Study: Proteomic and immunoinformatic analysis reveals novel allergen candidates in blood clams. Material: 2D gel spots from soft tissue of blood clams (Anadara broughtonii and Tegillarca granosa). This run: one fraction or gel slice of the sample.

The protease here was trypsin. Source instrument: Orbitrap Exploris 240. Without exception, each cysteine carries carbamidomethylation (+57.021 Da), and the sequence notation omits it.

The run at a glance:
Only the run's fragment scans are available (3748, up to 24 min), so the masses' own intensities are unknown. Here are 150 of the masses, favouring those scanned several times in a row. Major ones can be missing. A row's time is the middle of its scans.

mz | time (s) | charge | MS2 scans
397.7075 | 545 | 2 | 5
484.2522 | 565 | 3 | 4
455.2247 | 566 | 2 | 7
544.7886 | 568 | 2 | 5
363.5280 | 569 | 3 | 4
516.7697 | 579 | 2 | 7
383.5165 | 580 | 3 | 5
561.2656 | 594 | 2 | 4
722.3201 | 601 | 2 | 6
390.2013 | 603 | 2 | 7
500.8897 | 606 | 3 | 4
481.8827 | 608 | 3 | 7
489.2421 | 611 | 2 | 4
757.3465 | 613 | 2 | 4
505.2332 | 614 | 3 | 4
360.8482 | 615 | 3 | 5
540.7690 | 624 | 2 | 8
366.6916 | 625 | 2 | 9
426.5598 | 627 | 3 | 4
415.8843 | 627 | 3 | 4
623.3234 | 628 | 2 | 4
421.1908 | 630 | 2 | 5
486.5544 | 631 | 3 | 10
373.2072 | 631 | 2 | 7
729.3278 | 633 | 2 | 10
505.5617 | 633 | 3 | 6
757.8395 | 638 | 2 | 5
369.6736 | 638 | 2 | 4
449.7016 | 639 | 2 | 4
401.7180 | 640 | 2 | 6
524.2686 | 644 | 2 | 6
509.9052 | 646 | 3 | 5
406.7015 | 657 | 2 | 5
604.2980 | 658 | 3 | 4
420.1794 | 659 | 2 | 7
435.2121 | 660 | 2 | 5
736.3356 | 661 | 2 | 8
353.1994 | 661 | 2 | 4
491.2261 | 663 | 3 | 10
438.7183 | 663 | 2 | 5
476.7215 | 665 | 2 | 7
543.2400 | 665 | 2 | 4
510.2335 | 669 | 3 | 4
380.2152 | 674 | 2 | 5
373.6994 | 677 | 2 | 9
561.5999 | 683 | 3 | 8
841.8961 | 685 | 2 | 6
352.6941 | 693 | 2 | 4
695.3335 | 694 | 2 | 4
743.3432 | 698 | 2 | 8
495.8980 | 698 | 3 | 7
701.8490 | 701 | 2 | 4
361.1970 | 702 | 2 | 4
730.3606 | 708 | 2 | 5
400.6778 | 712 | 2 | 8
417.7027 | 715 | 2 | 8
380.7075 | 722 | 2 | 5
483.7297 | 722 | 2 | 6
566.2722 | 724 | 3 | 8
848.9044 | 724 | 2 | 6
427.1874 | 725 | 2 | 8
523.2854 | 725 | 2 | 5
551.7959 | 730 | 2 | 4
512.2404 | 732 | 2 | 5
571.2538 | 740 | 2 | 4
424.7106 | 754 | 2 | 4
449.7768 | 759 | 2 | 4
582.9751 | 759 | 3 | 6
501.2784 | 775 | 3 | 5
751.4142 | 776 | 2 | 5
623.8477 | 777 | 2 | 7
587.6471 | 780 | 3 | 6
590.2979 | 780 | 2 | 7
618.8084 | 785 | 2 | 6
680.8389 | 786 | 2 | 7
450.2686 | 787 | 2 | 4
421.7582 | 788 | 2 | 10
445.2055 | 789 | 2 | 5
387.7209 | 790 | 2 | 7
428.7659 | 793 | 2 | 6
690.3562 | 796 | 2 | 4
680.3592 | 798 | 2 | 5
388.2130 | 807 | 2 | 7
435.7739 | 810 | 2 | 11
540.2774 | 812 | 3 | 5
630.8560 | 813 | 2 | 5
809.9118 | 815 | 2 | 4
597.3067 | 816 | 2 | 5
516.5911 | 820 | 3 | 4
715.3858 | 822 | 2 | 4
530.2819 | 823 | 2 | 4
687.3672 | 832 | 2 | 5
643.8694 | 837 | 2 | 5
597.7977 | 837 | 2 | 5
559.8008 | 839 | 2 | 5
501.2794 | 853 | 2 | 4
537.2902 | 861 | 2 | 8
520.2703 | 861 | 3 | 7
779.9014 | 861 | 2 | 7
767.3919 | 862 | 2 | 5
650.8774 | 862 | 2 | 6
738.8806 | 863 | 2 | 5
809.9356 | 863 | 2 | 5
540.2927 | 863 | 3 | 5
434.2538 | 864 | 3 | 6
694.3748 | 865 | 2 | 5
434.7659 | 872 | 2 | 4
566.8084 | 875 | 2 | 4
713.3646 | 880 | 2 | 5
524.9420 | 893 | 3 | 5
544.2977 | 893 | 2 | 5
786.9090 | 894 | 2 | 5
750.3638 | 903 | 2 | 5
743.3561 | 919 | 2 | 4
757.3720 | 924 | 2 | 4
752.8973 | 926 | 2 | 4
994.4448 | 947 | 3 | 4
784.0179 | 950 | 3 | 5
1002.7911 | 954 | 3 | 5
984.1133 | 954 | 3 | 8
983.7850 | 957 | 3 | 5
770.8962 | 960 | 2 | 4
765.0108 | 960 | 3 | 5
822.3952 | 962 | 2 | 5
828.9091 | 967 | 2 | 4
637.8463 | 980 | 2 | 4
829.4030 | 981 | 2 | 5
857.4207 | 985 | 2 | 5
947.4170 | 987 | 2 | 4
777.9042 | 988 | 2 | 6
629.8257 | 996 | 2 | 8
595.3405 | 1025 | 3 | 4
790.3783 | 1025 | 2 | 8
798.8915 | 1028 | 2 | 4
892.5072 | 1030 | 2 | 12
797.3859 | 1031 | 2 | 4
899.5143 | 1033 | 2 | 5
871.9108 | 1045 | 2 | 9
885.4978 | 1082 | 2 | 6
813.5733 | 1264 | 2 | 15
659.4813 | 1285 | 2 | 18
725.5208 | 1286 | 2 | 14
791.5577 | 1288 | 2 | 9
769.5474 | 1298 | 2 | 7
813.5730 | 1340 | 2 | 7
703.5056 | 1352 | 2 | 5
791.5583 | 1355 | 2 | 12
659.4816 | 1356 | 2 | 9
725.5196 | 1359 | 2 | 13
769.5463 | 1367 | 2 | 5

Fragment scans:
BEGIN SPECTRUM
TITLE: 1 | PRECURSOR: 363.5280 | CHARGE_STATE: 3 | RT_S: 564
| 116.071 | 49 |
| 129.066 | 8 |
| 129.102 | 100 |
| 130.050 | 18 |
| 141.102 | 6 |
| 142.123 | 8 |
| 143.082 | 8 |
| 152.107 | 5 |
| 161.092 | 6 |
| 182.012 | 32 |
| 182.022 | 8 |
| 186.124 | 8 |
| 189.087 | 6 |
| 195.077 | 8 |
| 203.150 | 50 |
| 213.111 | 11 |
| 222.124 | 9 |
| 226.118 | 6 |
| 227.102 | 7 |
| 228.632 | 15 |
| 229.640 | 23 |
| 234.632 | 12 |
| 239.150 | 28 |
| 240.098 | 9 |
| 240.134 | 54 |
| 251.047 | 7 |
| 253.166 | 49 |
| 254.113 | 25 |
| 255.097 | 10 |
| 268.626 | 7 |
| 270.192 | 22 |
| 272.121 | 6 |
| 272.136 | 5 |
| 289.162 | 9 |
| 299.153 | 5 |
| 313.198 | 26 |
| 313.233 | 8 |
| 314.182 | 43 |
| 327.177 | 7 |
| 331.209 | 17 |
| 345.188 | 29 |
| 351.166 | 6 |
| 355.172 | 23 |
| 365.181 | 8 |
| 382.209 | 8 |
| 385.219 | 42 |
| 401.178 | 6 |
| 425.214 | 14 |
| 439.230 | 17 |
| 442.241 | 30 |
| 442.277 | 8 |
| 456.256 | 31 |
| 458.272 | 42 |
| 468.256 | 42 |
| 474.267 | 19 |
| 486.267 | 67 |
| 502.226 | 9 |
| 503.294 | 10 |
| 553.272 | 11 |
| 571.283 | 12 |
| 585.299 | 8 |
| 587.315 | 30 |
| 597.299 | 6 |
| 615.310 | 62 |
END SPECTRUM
Interpreted peaks: y4-H2O++ (228.632), b4-H2O++ (234.632), b2-NH3 (253.166), b2 (270.192), b5-H2O++ (299.153), b3 (385.219), y4-H2O (456.256), a4 (458.272), b4-H2O (468.256), y4 (474.267), b4 (486.267), internal-RDTE (502.226), y5-H2O (585.299), a5 (587.315), b5-H2O (597.299), b5 (615.310)
Assignment: LRDTEDALR [probable]

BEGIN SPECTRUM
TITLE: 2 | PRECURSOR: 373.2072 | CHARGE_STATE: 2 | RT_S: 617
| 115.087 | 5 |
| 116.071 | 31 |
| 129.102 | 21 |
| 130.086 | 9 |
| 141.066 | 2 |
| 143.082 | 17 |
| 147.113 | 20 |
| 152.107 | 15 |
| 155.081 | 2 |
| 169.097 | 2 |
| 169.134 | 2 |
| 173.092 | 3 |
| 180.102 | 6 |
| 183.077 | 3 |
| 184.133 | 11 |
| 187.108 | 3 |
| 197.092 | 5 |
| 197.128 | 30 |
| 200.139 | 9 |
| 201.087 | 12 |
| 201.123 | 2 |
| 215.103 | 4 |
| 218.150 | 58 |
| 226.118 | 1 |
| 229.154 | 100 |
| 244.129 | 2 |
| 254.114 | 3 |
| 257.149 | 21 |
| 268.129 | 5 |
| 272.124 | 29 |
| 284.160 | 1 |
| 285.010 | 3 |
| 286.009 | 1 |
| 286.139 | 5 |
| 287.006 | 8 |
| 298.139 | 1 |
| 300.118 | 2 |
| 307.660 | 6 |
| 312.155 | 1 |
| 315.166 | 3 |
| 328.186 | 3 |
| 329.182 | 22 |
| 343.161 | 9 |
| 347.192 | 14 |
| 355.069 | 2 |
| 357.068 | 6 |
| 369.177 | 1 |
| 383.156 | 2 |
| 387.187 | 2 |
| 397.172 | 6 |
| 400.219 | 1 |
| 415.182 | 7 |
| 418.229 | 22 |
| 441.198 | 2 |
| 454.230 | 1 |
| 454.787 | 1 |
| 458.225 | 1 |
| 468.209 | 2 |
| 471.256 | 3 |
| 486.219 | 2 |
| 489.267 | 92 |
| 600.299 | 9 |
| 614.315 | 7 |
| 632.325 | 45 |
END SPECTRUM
Interpreted peaks: internal-AA-CO (115.087), y1-H2O (129.102), y1-NH3 (130.086), internal-AA (143.082), y1 (147.113), internal-AE-CO (173.092), internal-AE-H2O (183.077), internal-E[+14.0157]A-CO (187.108), internal-E[+14.0157]A-H2O (197.092), y2-H2O (200.139), internal-AE (201.087), y2-NH3 (201.123), internal-E[+14.0157]A (215.103), y2 (218.150), a2 (229.154), internal-AAE-H2O (254.114), b2 (257.149), internal-E[+14.0157]AA-H2O (268.129), internal-AAE (272.124), internal-E[+14.0157]AA (286.139), y6-H2O++ (307.660), b3 (328.186), y3-H2O (329.182), internal-AAEA (343.161), y3 (347.192), y4-H2O (400.219), internal-E[+14.0157]AAE (415.182), y4 (418.229), y5-H2O (471.256), y5 (489.267), y6-H2O (614.315), y6 (632.325)
Assignment: LE[+14.0157]AAEAK [probable]

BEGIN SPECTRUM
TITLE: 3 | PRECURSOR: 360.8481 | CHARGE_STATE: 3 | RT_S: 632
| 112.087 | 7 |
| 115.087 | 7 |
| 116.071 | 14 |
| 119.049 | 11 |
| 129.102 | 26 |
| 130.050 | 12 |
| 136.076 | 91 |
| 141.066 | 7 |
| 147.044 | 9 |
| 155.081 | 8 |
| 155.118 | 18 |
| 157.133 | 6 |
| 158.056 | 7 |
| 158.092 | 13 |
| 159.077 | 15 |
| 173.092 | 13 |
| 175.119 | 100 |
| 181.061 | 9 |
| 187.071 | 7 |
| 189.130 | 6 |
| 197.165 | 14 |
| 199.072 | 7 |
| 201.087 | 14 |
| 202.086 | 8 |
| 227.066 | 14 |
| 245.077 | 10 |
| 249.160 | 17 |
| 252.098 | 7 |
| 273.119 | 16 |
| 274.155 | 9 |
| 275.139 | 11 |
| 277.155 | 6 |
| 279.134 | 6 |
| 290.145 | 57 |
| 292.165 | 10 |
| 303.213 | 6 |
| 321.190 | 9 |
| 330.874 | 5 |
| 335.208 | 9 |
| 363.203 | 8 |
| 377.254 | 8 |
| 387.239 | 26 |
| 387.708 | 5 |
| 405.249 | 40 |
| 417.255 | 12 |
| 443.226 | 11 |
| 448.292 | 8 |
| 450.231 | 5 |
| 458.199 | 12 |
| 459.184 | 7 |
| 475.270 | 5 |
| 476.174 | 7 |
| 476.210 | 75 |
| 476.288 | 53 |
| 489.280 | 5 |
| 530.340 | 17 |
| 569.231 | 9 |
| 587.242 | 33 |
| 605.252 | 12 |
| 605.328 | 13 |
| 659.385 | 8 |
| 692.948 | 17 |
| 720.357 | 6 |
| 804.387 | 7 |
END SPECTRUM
Interpreted peaks: R-NH3 immonium (112.087), Y immonium (136.076), y1-NH3 (158.092), internal-DA-CO (159.077), internal-AE-CO (173.092), y1 (175.119), internal-DA (187.071), internal-AE (201.087), internal-ED-H2O (227.066), internal-ED (245.077), internal-YI-CO (249.160), y2-NH3 (273.119), b2-H2O (274.155), b2-NH3 (275.139), internal-YI (277.155), y2 (290.145), b2 (292.165), a3 (377.254), b3-H2O (387.239), b3 (405.249), a4 (448.292), y4-H2O (458.199), y4-NH3 (459.184), y4 (476.210), b4 (476.288), y5-H2O (587.242), y5 (605.252), b5 (605.328), b6 (720.357)
Assignment: KYIAEDADR [confident]

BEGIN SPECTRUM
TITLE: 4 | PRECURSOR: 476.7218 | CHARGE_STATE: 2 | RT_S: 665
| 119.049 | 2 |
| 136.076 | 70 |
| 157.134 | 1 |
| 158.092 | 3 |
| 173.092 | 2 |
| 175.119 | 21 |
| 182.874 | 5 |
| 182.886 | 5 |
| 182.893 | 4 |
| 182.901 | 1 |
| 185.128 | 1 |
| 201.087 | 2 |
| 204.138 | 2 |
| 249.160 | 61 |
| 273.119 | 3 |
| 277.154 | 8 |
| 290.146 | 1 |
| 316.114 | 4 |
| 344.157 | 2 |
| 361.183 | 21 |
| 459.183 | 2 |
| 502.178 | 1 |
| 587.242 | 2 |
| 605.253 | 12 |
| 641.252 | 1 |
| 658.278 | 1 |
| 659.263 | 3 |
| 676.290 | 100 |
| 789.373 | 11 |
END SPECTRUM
Against scan 3, this peptide measures about 128.09 Da lighter. Shared peaks include that scan's y1, y2 and y5. Moved by the same mass: scan 3's b3 to 277.154 (b2 here).
Interpreted peaks: Y immonium (136.076), internal-IA-CO (157.134), y1-NH3 (158.092), internal-AE-CO (173.092), y1 (175.119), internal-IA (185.128), internal-AE (201.087), a2 (249.160), y2-NH3 (273.119), b2 (277.154), y2 (290.146), internal-AED (316.114), y3-NH3 (344.157), y3 (361.183), y4-NH3 (459.183), y5-H2O (587.242), y5 (605.253), y6-H2O (658.278), y6-NH3 (659.263), y6 (676.290), y7 (789.373)
Assignment: YIAEDADR [confident]

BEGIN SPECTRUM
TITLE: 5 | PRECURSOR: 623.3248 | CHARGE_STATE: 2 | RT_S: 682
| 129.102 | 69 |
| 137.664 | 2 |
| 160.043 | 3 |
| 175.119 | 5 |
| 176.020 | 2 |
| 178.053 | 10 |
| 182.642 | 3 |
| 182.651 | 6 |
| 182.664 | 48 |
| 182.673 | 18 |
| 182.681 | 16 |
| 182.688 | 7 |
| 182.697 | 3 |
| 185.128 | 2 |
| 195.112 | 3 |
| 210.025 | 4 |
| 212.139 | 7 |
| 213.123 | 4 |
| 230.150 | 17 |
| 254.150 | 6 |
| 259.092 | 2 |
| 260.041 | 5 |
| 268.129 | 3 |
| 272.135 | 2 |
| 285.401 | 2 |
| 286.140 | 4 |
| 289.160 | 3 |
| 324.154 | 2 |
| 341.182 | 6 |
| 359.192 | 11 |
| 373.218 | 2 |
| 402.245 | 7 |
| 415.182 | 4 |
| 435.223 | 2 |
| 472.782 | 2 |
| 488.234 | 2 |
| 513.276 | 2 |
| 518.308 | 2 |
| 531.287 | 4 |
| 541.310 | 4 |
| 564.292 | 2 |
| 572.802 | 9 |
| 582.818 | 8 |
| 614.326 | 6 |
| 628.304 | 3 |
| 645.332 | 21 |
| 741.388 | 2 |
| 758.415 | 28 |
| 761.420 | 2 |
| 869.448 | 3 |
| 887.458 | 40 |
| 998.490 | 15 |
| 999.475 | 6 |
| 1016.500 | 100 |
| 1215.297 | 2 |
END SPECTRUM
Interpreted peaks: y1 (175.119), b2-H2O (212.139), b2-NH3 (213.123), b2 (230.150), internal-EE (259.092), y2-NH3 (272.135), y2 (289.160), b3-H2O (341.182), b3 (359.192), y3 (402.245), y7-H2O++ (435.223), b4 (488.234), y4-H2O (513.276), y4 (531.287), y9-NH3++ (564.292), y9++ (572.802), y5-NH3 (628.304), y5 (645.332), y6-NH3 (741.388), y6 (758.415), y7-H2O (869.448), y7 (887.458), y8-H2O (998.490), y8-NH3 (999.475), y8 (1016.500)
Assignment: TKEEINELNR [confident]

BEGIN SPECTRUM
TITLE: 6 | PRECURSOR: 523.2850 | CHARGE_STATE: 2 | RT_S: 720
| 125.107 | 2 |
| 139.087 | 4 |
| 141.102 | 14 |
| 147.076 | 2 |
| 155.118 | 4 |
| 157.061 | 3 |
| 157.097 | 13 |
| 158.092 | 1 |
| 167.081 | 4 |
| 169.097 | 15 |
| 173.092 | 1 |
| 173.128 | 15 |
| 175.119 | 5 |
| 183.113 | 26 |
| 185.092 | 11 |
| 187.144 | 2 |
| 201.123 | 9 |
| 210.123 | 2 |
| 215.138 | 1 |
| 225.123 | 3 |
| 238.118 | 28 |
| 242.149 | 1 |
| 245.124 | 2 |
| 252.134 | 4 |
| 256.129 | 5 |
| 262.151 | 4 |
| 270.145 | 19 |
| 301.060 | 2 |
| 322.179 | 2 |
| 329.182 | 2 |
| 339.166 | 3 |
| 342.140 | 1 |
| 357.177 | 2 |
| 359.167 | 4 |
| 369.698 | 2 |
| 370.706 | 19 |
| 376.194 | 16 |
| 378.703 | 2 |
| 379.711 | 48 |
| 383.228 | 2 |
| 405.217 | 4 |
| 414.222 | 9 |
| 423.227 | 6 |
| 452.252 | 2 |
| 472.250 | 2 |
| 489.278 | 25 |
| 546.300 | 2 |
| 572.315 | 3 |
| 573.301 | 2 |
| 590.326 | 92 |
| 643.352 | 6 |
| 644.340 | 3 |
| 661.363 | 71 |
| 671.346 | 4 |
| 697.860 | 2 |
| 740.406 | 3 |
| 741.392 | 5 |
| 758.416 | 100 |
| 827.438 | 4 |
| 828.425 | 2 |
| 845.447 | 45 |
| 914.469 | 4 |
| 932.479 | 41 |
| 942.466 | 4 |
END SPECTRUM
Interpreted peaks: internal-PA-CO (141.102), internal-SP-CO (157.097), y1-NH3 (158.092), internal-SP-H2O (167.081), internal-PA (169.097), internal-AT (173.092), a2 (173.128), y1 (175.119), b2-H2O (183.113), internal-SP (185.092), internal-TL-CO (187.144), b2 (201.123), internal-TL (215.138), internal-SPA-H2O (238.118), y2-NH3 (245.124), internal-SPA (256.129), y2 (262.151), b3-H2O (270.145), y6-H2O++ (322.179), internal-TLN (329.182), internal-SPAT (357.177), y3-NH3 (359.167), y7-H2O++ (370.706), y3 (376.194), y7++ (379.711), internal-PATL (383.228), y8-H2O++ (414.222), y8++ (423.227), y4-NH3 (472.250), y4 (489.278), y5-H2O (572.315), y5-NH3 (573.301), y5 (590.326), y6-H2O (643.352), y6-NH3 (644.340), y6 (661.363), y7-H2O (740.406), y7-NH3 (741.392), y7 (758.416), y8-H2O (827.438), y8-NH3 (828.425), y8 (845.447), y9-H2O (914.469), y9 (932.479)
Assignment: LSSPATLNSR [confident]

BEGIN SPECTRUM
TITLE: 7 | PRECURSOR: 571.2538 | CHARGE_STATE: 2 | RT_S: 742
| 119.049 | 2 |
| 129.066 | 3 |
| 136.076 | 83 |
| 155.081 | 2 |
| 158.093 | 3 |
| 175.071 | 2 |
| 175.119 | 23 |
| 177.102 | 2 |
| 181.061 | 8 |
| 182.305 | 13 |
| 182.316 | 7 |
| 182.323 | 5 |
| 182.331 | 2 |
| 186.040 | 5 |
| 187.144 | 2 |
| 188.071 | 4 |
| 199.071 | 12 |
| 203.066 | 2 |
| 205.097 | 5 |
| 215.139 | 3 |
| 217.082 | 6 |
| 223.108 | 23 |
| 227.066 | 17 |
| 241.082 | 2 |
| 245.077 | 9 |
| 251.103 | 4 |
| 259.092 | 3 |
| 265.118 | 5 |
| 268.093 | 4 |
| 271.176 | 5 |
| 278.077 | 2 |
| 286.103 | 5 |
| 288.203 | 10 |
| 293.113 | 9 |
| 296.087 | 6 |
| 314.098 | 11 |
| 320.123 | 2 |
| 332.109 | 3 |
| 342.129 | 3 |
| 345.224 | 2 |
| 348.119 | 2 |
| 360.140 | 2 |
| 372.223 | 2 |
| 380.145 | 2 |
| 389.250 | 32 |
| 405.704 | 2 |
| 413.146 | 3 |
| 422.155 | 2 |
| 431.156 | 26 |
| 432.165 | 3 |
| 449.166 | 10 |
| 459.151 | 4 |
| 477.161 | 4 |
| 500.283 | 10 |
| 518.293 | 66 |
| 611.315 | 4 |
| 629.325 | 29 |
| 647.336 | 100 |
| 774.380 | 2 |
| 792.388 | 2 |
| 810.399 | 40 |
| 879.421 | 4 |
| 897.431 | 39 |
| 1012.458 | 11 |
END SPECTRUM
Interpreted peaks: Y immonium (136.076), y1-NH3 (158.093), internal-DS-CO (175.071), y1 (175.119), internal-TI-CO (187.144), internal-DS (203.066), internal-TI (215.139), a2 (217.082), internal-SY-CO (223.108), b2-H2O (227.066), internal-EE-H2O (241.082), b2 (245.077), internal-SY (251.103), internal-EE (259.092), internal-YE-CO (265.118), y2-NH3 (271.176), y2 (288.203), internal-YE (293.113), b3-H2O (314.098), b3 (332.109), internal-EET-H2O (342.129), internal-EET (360.140), y3-NH3 (372.223), internal-SYE (380.145), y3 (389.250), y6++ (405.704), internal-YEE (422.155), b4-H2O (477.161), y4-H2O (500.283), y4 (518.293), y5-H2O (629.325), y5 (647.336), y6-H2O (792.388), y6 (810.399), y7-H2O (879.421), y7 (897.431), y8 (1012.458)
Assignment: EDSYEETIR [confident]

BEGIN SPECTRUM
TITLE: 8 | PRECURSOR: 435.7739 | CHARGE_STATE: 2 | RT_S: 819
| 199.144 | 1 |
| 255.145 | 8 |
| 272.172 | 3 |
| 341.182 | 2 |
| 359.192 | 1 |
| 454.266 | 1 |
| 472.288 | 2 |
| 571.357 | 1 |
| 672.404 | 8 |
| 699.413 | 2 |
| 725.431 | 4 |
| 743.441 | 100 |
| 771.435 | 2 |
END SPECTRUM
Interpreted peaks: b2 (199.144), y2-NH3 (255.145), y2 (272.172), internal-ATVS (359.192), y4 (472.288), y5 (571.357), y6 (672.404), y7-H2O (725.431), y7 (743.441)
Assignment: [+28.0313]-VATVSLPR [probable]

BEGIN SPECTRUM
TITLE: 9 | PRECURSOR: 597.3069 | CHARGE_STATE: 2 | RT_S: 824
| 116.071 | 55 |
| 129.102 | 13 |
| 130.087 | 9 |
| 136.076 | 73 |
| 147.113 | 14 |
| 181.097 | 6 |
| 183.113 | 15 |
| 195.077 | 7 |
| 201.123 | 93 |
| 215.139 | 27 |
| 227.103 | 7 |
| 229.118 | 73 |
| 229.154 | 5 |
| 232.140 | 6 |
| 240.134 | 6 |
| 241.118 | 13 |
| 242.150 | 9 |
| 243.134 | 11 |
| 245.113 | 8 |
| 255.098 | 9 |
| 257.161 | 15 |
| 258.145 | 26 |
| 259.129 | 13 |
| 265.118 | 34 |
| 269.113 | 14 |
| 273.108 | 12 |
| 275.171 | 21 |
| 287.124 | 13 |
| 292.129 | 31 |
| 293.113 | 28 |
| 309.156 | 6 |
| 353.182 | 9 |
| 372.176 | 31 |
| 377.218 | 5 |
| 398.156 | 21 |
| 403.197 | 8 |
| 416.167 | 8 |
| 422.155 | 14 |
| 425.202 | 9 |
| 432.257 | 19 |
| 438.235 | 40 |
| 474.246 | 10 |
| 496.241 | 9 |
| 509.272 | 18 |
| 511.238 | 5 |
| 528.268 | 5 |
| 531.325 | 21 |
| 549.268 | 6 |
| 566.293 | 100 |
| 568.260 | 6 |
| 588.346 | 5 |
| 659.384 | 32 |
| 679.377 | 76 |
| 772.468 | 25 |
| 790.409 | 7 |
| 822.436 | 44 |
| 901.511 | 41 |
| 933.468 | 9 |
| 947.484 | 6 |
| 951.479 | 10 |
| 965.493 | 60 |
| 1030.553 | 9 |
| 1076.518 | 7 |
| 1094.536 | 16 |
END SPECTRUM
Interpreted peaks: Y immonium (136.076), y2 (232.140), internal-TVG-H2O (240.134), y5-H2O++ (257.161), internal-TVG (258.145), a2 (265.118), b2 (293.113), internal-EEL (372.176), b3 (422.155), y4 (432.257), y5 (531.325), y6 (659.384), y7 (772.468), y8 (901.511), y9 (1030.553)
Assignment: YEELQVTVGR [probable]

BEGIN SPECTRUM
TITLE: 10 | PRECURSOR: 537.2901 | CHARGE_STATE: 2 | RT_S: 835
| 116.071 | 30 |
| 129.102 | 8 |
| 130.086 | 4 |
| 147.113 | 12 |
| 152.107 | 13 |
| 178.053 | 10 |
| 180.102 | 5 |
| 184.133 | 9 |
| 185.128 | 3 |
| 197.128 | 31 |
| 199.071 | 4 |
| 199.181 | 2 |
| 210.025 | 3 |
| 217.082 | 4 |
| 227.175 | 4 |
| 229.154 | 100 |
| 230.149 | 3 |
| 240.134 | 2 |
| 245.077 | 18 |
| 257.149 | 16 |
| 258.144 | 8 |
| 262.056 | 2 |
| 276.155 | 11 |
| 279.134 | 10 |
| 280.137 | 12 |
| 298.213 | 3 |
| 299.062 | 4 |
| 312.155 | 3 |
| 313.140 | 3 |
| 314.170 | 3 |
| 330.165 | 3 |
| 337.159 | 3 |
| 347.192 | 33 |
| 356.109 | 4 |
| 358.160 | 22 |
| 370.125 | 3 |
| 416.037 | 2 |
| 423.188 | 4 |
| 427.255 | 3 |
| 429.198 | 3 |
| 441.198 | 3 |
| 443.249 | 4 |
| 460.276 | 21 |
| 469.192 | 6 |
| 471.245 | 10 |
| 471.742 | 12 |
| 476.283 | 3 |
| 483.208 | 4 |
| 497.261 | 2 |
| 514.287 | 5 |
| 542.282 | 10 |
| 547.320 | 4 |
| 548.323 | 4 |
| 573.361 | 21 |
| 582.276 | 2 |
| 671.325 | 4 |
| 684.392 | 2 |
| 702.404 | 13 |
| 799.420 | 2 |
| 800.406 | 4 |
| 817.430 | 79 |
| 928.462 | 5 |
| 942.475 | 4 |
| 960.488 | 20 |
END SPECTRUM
Interpreted peaks: y1-H2O (129.102), y1-NH3 (130.086), y1 (147.113), internal-LA (185.128), internal-LL-CO (199.181), internal-DE-CO (217.082), internal-LL (227.175), a2 (229.154), internal-DE (245.077), b2 (257.149), y2-H2O (258.144), y2 (276.155), internal-LLA (298.213), internal-LAE (314.170), y3-NH3 (330.165), y3 (347.192), internal-DEL (358.160), internal-ELLA (427.255), y4-NH3 (443.249), y4 (460.276), internal-DELL (471.245), y8-H2O++ (471.742), b4-H2O (483.208), y5 (573.361), y6-H2O (684.392), y6 (702.404), y7-H2O (799.420), y7-NH3 (800.406), y7 (817.430), y8-H2O (942.475), y8 (960.488)
Assignment: LE[+14.0157]DELLAEK [probable]

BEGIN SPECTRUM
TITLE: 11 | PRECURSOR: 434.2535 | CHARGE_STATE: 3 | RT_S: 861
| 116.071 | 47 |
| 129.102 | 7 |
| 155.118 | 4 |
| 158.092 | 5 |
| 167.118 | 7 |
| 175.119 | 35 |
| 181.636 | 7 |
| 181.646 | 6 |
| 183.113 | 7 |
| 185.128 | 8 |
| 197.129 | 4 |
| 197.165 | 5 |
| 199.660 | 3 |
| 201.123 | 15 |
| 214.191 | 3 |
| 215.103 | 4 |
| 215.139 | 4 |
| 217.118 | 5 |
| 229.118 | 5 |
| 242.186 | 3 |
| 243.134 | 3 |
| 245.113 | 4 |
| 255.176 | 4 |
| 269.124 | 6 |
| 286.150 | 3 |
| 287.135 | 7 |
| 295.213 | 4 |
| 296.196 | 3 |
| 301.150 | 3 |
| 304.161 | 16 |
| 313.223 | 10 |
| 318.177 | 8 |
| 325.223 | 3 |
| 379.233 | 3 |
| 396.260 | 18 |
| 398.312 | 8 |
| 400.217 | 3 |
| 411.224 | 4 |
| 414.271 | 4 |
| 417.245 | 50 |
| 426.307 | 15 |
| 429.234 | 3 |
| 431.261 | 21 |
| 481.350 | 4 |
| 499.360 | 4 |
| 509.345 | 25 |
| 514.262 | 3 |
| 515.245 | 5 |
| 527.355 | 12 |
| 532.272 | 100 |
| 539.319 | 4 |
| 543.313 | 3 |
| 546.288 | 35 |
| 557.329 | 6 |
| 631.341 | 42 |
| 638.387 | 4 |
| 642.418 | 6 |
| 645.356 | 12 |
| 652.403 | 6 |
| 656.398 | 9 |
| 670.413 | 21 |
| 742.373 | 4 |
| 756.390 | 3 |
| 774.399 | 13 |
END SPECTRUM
Interpreted peaks: y1-NH3 (158.092), y1 (175.119), internal-LA (185.128), internal-IT-H2O (197.129), internal-DL-CO (201.123), a2 (214.191), internal-VD (215.103), internal-IT (215.139), internal-TE[+14.0157]-CO (217.118), internal-DL (229.118), b2 (242.186), internal-E[+14.0157]V (243.134), internal-TE[+14.0157] (245.113), b5-H2O++ (255.176), y2-H2O (286.150), y2-NH3 (287.135), b3-H2O (295.213), b3-NH3 (296.196), y2 (304.161), b3 (313.223), a4 (398.312), y3-NH3 (400.217), y3 (417.245), b4 (426.307), internal-AITE[+14.0157] (429.234), a5 (499.360), b5-H2O (509.345), y4-H2O (514.262), y4-NH3 (515.245), b5 (527.355), y4 (532.272), y5 (631.341), a6 (642.418), b6-H2O (652.403), b6 (670.413), y6-H2O (756.390), y6 (774.399)
Assignment: KLAITE[+14.0157]VDLER [probable]

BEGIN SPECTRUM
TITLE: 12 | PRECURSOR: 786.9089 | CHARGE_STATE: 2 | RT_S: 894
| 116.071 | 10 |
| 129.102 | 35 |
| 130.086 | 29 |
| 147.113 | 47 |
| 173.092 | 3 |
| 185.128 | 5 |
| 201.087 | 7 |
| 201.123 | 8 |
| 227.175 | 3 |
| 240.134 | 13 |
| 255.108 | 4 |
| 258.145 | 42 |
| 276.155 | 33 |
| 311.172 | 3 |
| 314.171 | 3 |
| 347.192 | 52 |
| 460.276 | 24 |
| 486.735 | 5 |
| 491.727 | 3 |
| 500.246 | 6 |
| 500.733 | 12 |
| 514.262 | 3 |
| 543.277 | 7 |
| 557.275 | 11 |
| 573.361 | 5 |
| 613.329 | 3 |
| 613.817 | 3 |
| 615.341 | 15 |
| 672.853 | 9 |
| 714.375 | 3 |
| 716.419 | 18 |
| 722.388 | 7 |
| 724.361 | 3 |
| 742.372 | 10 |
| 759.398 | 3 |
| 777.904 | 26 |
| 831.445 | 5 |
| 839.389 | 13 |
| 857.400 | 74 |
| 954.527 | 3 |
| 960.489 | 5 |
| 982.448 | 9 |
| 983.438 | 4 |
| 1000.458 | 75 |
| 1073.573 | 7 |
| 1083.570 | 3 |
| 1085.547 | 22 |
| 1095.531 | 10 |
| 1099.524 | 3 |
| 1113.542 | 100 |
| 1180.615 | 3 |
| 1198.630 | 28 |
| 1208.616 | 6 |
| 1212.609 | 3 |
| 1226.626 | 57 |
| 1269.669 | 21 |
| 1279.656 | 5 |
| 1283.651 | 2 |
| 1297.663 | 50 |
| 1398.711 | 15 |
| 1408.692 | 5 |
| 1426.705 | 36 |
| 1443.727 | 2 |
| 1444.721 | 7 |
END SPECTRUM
Relative to scan 10, the neutral mass is about 499.24 Da heavier. Shared peaks include scan 10's y1, y2, y3, y4, y5 and y8.
Interpreted peaks: y1-H2O (129.102), y1-NH3 (130.086), y1 (147.113), internal-AE-CO (173.092), internal-LA (185.128), internal-AE (201.087), a2 (201.123), internal-LL (227.175), y2-H2O (258.145), y2 (276.155), internal-LAE (314.171), y3 (347.192), y4 (460.276), b8-H2O++ (491.727), b4 (500.246), b8++ (500.733), internal-DRLE (514.262), b9++ (557.275), y5 (573.361), b5 (613.329), b10++ (613.817), y10++ (615.341), y11++ (672.853), a6 (714.375), y6 (716.419), y12++ (722.388), b6-H2O (724.361), b6 (742.372), p-H2O++ (777.904), y7 (831.445), b7-H2O (839.389), b7 (857.400), y8 (960.489), b8-H2O (982.448), b8-NH3 (983.438), b8 (1000.458), y9 (1073.573), a9 (1085.547), b9-H2O (1095.531), b9 (1113.542), a10 (1198.630), b10-H2O (1208.616), b10 (1226.626), a11 (1269.669), b11-H2O (1279.656), b11 (1297.663), a12 (1398.711), b12-H2O (1408.692), b12 (1426.705)
Assignment: EVDRLEDE[+14.0157]LLAEK [probable]

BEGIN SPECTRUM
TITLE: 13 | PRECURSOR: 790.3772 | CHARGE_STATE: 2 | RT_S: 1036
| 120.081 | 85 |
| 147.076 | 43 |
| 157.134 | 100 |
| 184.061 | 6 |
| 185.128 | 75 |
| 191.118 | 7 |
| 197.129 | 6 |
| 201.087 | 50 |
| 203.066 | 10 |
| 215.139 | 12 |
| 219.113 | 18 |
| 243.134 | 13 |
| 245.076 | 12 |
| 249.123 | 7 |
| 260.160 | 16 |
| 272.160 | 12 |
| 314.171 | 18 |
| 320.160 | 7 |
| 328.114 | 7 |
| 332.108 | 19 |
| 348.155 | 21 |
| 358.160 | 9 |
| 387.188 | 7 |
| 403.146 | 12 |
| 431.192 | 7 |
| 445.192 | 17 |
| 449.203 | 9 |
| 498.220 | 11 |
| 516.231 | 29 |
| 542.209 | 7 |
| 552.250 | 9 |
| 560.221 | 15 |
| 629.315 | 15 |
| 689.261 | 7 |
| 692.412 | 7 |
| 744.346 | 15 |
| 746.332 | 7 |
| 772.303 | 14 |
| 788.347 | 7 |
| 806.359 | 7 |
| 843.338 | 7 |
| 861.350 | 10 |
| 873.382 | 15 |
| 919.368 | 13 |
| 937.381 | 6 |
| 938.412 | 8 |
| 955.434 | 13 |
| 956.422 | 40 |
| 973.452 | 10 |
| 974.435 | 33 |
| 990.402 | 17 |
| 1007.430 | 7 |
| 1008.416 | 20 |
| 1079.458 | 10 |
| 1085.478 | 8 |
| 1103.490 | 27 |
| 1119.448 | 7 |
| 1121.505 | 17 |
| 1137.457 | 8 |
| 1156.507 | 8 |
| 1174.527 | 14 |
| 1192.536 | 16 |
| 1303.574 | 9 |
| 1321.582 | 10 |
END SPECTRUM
Interpreted peaks: F immonium (120.081), y2 (147.076), a2 (157.134), b2 (185.128), internal-FA-CO (191.118), internal-AE (201.087), internal-SD (203.066), internal-EL-CO (215.139), internal-FA (219.113), internal-EL (243.134), internal-DE (245.076), internal-TF (249.123), y3 (260.160), b3 (272.160), internal-AEL (314.171), internal-TFA (320.160), internal-SDE (332.108), internal-FAE (348.155), internal-DEL (358.160), b4 (387.188), internal-ISDE (445.192), internal-TFAE (449.203), b5-H2O (498.220), b5 (516.231), b6 (629.315), b7 (744.346), b9-H2O (955.434), b9-NH3 (956.422), b9 (973.452), b10-NH3 (1103.490), b11-NH3 (1174.527), b12-NH3 (1303.574)
Assignment: AISDELDQTFAELAG [confident]

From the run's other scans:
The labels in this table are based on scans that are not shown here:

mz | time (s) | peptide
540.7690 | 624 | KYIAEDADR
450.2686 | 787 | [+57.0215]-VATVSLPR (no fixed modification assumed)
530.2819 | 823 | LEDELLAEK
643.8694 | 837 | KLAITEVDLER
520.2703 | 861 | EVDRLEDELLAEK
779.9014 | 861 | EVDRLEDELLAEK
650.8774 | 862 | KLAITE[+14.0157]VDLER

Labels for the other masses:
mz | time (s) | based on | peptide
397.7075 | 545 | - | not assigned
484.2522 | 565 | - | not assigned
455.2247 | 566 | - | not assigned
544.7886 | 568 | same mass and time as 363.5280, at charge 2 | LRDTEDALR
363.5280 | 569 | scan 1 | LRDTEDALR
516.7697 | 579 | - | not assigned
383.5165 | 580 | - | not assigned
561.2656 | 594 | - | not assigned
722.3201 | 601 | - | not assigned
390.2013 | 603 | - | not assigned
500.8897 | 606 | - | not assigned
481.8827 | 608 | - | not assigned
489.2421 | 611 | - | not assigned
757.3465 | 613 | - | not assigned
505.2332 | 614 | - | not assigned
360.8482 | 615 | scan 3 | KYIAEDADR
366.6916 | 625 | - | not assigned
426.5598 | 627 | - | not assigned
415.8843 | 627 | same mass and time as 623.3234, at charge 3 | TKEEINELNR
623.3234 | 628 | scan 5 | TKEEINELNR
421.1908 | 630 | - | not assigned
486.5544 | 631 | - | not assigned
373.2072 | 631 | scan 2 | LE[+14.0157]AAEAK
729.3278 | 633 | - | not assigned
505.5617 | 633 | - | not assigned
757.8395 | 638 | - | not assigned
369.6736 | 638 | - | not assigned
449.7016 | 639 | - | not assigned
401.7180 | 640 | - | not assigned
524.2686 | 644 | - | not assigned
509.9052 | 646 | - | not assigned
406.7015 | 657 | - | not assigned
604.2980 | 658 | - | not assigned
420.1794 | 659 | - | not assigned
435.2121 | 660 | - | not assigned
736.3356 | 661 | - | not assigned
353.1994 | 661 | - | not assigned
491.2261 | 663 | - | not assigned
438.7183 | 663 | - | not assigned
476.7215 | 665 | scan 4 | YIAEDADR
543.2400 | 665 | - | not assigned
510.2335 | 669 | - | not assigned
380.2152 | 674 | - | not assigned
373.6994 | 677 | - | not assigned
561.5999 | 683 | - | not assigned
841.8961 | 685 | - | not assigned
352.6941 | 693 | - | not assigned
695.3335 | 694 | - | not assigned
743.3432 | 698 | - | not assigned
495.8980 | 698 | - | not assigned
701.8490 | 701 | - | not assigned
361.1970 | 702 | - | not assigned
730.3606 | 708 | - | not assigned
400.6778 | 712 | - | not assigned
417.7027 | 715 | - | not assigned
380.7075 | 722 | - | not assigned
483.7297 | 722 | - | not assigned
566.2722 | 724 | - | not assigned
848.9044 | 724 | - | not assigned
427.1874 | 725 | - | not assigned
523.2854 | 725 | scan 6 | LSSPATLNSR
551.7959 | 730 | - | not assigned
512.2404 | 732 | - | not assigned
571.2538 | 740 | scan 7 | EDSYEETIR
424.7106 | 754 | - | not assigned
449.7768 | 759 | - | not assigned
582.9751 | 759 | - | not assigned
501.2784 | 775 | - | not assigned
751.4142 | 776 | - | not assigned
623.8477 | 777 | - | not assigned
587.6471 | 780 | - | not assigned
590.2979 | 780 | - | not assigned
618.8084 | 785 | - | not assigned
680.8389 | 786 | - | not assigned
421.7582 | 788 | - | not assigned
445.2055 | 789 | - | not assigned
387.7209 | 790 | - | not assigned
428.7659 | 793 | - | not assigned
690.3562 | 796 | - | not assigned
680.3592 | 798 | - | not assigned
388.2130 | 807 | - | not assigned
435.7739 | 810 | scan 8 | [+28.0313]-VATVSLPR
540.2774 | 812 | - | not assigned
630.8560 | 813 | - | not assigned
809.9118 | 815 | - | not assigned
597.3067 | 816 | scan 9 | YEELQVTVGR
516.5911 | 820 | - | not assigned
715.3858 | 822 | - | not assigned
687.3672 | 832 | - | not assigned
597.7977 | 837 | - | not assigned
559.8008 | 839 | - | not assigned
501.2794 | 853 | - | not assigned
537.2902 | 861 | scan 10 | LE[+14.0157]DELLAEK
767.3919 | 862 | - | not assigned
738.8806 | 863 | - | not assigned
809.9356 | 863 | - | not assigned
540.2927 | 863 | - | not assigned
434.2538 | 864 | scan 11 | KLAITE[+14.0157]VDLER
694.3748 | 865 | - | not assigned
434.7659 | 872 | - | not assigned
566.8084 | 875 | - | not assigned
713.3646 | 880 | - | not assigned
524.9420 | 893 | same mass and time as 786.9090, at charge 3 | EVDRLEDE[+14.0157]LLAEK
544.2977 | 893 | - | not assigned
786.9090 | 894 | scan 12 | EVDRLEDE[+14.0157]LLAEK
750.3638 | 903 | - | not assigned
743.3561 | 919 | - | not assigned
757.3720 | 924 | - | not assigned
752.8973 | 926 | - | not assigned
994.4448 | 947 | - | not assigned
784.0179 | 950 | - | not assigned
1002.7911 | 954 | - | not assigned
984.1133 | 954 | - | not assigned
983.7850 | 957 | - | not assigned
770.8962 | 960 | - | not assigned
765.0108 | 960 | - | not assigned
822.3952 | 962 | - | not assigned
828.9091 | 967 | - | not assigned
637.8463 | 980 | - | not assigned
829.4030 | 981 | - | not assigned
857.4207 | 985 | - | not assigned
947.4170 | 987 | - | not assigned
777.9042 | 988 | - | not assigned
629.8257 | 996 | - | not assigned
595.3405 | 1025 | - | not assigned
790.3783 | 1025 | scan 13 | AISDELDQTFAELAG
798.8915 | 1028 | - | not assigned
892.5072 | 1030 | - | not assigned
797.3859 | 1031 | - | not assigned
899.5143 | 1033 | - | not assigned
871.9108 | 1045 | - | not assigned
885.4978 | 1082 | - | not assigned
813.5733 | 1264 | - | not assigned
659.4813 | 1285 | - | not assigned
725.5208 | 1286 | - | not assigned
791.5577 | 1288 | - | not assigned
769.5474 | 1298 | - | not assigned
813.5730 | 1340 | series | probably an ethoxylated polymer, one of a series with steps of C2H4O
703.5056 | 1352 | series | probably an ethoxylated polymer, one of a series with steps of C2H4O
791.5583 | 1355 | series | probably an ethoxylated polymer, one of a series with steps of C2H4O
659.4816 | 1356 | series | probably an ethoxylated polymer, one of a series with steps of C2H4O
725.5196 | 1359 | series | probably an ethoxylated polymer, one of a series with steps of C2H4O
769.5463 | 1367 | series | probably an ethoxylated polymer, one of a series with steps of C2H4O